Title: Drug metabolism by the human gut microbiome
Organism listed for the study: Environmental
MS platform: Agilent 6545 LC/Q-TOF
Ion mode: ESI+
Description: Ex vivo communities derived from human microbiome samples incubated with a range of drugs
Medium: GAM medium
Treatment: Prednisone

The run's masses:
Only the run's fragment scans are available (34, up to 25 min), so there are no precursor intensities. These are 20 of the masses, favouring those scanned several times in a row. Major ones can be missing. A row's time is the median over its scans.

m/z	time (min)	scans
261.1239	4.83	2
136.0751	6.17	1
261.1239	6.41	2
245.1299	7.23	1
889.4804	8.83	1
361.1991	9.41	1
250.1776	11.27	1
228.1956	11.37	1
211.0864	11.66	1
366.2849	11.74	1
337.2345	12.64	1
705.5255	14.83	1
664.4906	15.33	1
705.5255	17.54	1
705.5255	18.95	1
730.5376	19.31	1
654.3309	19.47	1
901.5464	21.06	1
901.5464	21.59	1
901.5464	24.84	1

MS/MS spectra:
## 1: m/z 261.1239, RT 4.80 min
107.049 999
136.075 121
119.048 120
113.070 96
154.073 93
[M+H]+ of C14H16N2O3. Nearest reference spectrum cyclo(tyrosyl-prolyl), O=C1NC(Cc2ccc(O)cc2)C(=O)N2CCCC12; the fit is partial, so an isomer is as likely.
Annotated peaks: 136.075 = C8H10NO+; 119.048 = C8H7O+; 113.070 = C5H9N2O+; 107.049 = C7H7O+

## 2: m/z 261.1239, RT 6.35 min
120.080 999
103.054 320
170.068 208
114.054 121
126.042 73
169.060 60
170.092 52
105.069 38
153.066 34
Level 3: C14H16N2O3 | [M+H]+ | cyclo(Phe-4-Hyp) or isomer | O=C1NC(Cc2ccccc2)C(=O)N2CC(O)CC12.
Annotated peaks: 169.060 = C7H9N2O3+ loss of C7H8; 153.066 = C7H9N2O2+; 120.080 = C8H10N+; 114.054 = C5H8NO2+; 105.069 = C8H9+; 103.054 = C8H7+

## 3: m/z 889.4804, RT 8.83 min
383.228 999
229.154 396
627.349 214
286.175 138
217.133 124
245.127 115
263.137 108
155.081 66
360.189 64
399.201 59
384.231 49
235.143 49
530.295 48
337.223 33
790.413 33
Tentatively CCC(C)C(NC(=O)C1CCCN1C(=O)CNC(=O)C1CCCN1C(=O)C(Cc1ccccc1)NC(=O)C1CCCN1C(=O)C(Cc1ccc(O)cc1)NC(=O)C(N)C(C)C)C(=O)O or a related isomer (C46H64N8O10, [M+H]+).
Possible structures for C46H64N8O10 [M+H]+ (probability): CCC(C)C(NC(=O)C1CCCN1C(=O)CNC(=O)C1CCCN1C(=O)C(Cc1ccccc1)NC(=O)C1CCCN1C(=O)C(Cc1ccc(O)cc1)NC(=O)C(N)C(C)C)C(=O)O 38%; other 62%
Annotated peaks: 245.127 = C14H17N2O2+; 235.143 = C13H19N2O2+; 229.154 = C11H21N2O3+; 217.133 = C13H17N2O+; 155.081 = C7H11N2O2+

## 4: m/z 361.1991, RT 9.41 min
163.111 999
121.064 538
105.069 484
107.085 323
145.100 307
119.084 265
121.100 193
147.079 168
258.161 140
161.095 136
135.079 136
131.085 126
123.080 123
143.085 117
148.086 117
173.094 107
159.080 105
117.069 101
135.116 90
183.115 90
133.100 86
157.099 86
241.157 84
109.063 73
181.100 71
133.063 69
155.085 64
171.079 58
C21H29O5+; most likely C21H28O5 as [M+H]+. No structure assigned. Class: Steroids and steroid derivatives.
Possible structures for C21H28O5 [M+H]+ (probability): UNII-ESG3A6MQJ0, CC12C=CC(=O)CC1CCC1C2C(=O)CC2(C)C1CCC2(O)C(=O)CO 18%; COC1(C(=O)CO)CCC2C3CCC4=CC(=O)CCC4(C)C3C(=O)CC21 4%; 11beta,20-Dihydroxy-3-oxopregn-4-en-21-oic acid, CC12CCC(=O)C=C1CCC1C3CCC(C(=O)CC(=O)O)C3CC(O)C12 4%; CC12CCC(=O)C=C1CCC1C2=CCC2(C)C(C(=O)C(O)(O)O)CCC12 3%; other 71%
Annotated peaks: 241.157 = C17H21O+; 183.115 = C14H15+; 181.100 = C14H13+; 173.094 = C12H13O+; 171.079 = C12H11O+; 163.111 = C11H15O+; 161.095 = C11H13O+; 159.080 = C11H11O+; 157.099 = C12H13+; 155.085 = C12H11+; 147.079 = C10H11O+; 145.100 = C11H13+; 143.085 = C11H11+; 135.116 = C10H15+; 135.079 = C9H11O+; 133.100 = C10H13+; 133.063 = C9H9O+; 131.085 = C10H11+; 123.080 = C8H11O+; 121.100 = C9H13+; 121.064 = C8H9O+; 119.084 = C9H11+; 117.069 = C9H9+; 109.063 = C7H9O+; 107.085 = C8H11+; 105.069 = C8H9+

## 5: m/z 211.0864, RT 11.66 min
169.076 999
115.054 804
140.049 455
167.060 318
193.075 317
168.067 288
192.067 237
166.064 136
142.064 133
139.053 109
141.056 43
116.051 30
Tentatively 1-acetyl beta carboline, CC(=O)c1nccc2c1[nH]c1ccccc12 or a related isomer (C13H10N2O, [M+H]+).
Possible structures for C13H10N2O [M+H]+ (probability): 1-acetyl beta carboline, CC(=O)c1nccc2c1[nH]c1ccccc12 24%; 1-(1H-perimidin-2-yl)ethanone, CC(=O)C1=Nc2cccc3cccc(c23)N1 6%; 1-(9H-pyrido[3,4-b]indol-4-yl)ethanone, CC(=O)c1cncc2[nH]c3ccccc3c12 3%; other 67%
Annotated peaks: 193.075 = C13H9N2+ loss of H2O; 169.076 = C11H9N2+ loss of C2H2O; 167.060 = C11H7N2+ loss of C2H4O; 166.064 = C12H8N+ loss of CH3NO; 142.064 = C10H8N+ loss of C3H3NO; 140.049 = C10H6N+ loss of C3H5NO; 139.053 = C11H7+ loss of C2H4N2O; 115.054 = C9H7+ loss of C4H4N2O

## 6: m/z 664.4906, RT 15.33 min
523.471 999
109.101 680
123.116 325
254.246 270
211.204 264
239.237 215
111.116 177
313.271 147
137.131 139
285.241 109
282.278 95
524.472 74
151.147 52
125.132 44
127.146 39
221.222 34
Lipid: PE 30:0 (C35H70NO8P, [M+H]+).
Annotated peaks: 523.471 = C33H63O4+; 313.271 = C19H37O3+; 285.241 = C17H33O3+; 282.278 = C18H36NO+; 254.246 = C16H32NO+; 239.237 = C16H31O+; 211.204 = C14H27O+; 151.147 = C11H19+; 137.131 = C10H17+; 125.132 = C9H17+; 123.116 = C9H15+; 111.116 = C8H15+; 109.101 = C8H13+

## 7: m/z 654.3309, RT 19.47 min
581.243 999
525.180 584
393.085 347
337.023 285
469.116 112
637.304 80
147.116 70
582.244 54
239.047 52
[M+NH4]+ of C33H50O8P2, probably CC(C)(C)c1ccc(OP2(=O)OCC3(CO2)COP(=O)(Oc2ccc(C(C)(C)C)cc2C(C)(C)C)OC3)c(C(C)(C)C)c1.
Possible structures for C33H50O8P2 [M+NH4]+ (probability): CC(C)(C)c1ccc(OP2(=O)OCC3(CO2)COP(=O)(Oc2ccc(C(C)(C)C)cc2C(C)(C)C)OC3)c(C(C)(C)C)c1 72%; other 28%
Annotated peaks: 637.304 = C33H51O8P2+ loss of NH3; 581.243 = C29H43O8P2+ loss of C4H11N; 525.180 = C25H35O8P2+; 469.116 = C21H27O8P2+; 393.085 = C15H23O8P2+; 147.116 = C11H15+

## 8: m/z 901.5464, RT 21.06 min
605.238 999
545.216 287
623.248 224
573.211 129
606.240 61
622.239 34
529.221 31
C55H73N4O7+; most likely C55H72N4O7 as [M+H]+. No structure assigned.
Annotated peaks: 623.248 = C35H35N4O7+; 605.238 = C35H33N4O6+; 573.211 = C34H29N4O5+; 545.216 = C33H29N4O4+

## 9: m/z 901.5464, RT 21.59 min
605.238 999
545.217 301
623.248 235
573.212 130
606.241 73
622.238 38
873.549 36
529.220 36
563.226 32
C55H73N4O7+; most likely C55H72N4O7 as [M+H]+. No structure assigned.
Annotated peaks: 623.248 = C35H35N4O7+; 605.238 = C35H33N4O6+; 573.212 = C34H29N4O5+; 545.217 = C33H29N4O4+

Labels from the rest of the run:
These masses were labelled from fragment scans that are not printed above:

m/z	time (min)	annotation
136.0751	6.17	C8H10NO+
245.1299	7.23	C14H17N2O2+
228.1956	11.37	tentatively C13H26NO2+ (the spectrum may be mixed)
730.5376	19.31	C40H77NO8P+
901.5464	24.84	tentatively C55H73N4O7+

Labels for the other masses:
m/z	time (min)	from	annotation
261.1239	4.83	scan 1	tentatively cyclo(tyrosyl-prolyl) or an isomer, C14H16N2O3 [M+H]+
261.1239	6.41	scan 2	tentatively cyclo(Phe-4-Hyp) or an isomer, C14H16N2O3 [M+H]+
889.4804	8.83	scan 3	tentatively CCC(C)C(NC(=O)C1CCCN1C(=O)CNC(=O)C1CCCN1C(=O)C(Cc1ccccc1)NC(=O)C1CCCN1C(=O)C(Cc1ccc(O)cc1)NC(=O)C(N)C(C)C)C(=O)O or an isomer, C46H64N8O10 [M+H]+
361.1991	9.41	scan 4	probably C21H28O5 [M+H]+
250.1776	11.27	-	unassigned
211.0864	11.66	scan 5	tentatively 1-acetyl beta carboline or an isomer, C13H10N2O [M+H]+
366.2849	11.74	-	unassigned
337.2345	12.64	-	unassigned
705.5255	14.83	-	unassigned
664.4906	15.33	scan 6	PE 30:0, C35H70NO8P [M+H]+
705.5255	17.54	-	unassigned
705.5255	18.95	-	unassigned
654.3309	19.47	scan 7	likely CC(C)(C)c1ccc(OP2(=O)OCC3(CO2)COP(=O)(Oc2ccc(C(C)(C)C)cc2C(C)(C)C)OC3)c(C(C)(C)C)c1, C33H50O8P2 [M+NH4]+, usually a lab contaminant
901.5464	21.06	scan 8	probably C55H72N4O7 [M+H]+
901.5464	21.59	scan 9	probably C55H72N4O7 [M+H]+

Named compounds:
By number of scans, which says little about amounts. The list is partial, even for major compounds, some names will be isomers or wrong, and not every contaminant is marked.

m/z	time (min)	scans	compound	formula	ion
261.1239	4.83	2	tentatively cyclo(tyrosyl-prolyl) or an isomer	C14H16N2O3	[M+H]+
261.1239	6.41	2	tentatively cyclo(Phe-4-Hyp) or an isomer	C14H16N2O3	[M+H]+
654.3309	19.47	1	likely CC(C)(C)c1ccc(OP2(=O)OCC3(CO2)COP(=O)(Oc2ccc(C(C)(C)C)cc2C(C)(C)C)OC3)c(C(C)(C)C)c1, usually a lab contaminant	C33H50O8P2	[M+NH4]+
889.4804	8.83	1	tentatively CCC(C)C(NC(=O)C1CCCN1C(=O)CNC(=O)C1CCCN1C(=O)C(Cc1ccccc1)NC(=O)C1CCCN1C(=O)C(Cc1ccc(O)cc1)NC(=O)C(N)C(C)C)C(=O)O or an isomer	C46H64N8O10	[M+H]+
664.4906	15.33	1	PE 30:0	C35H70NO8P	[M+H]+
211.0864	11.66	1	tentatively 1-acetyl beta carboline or an isomer	C13H10N2O	[M+H]+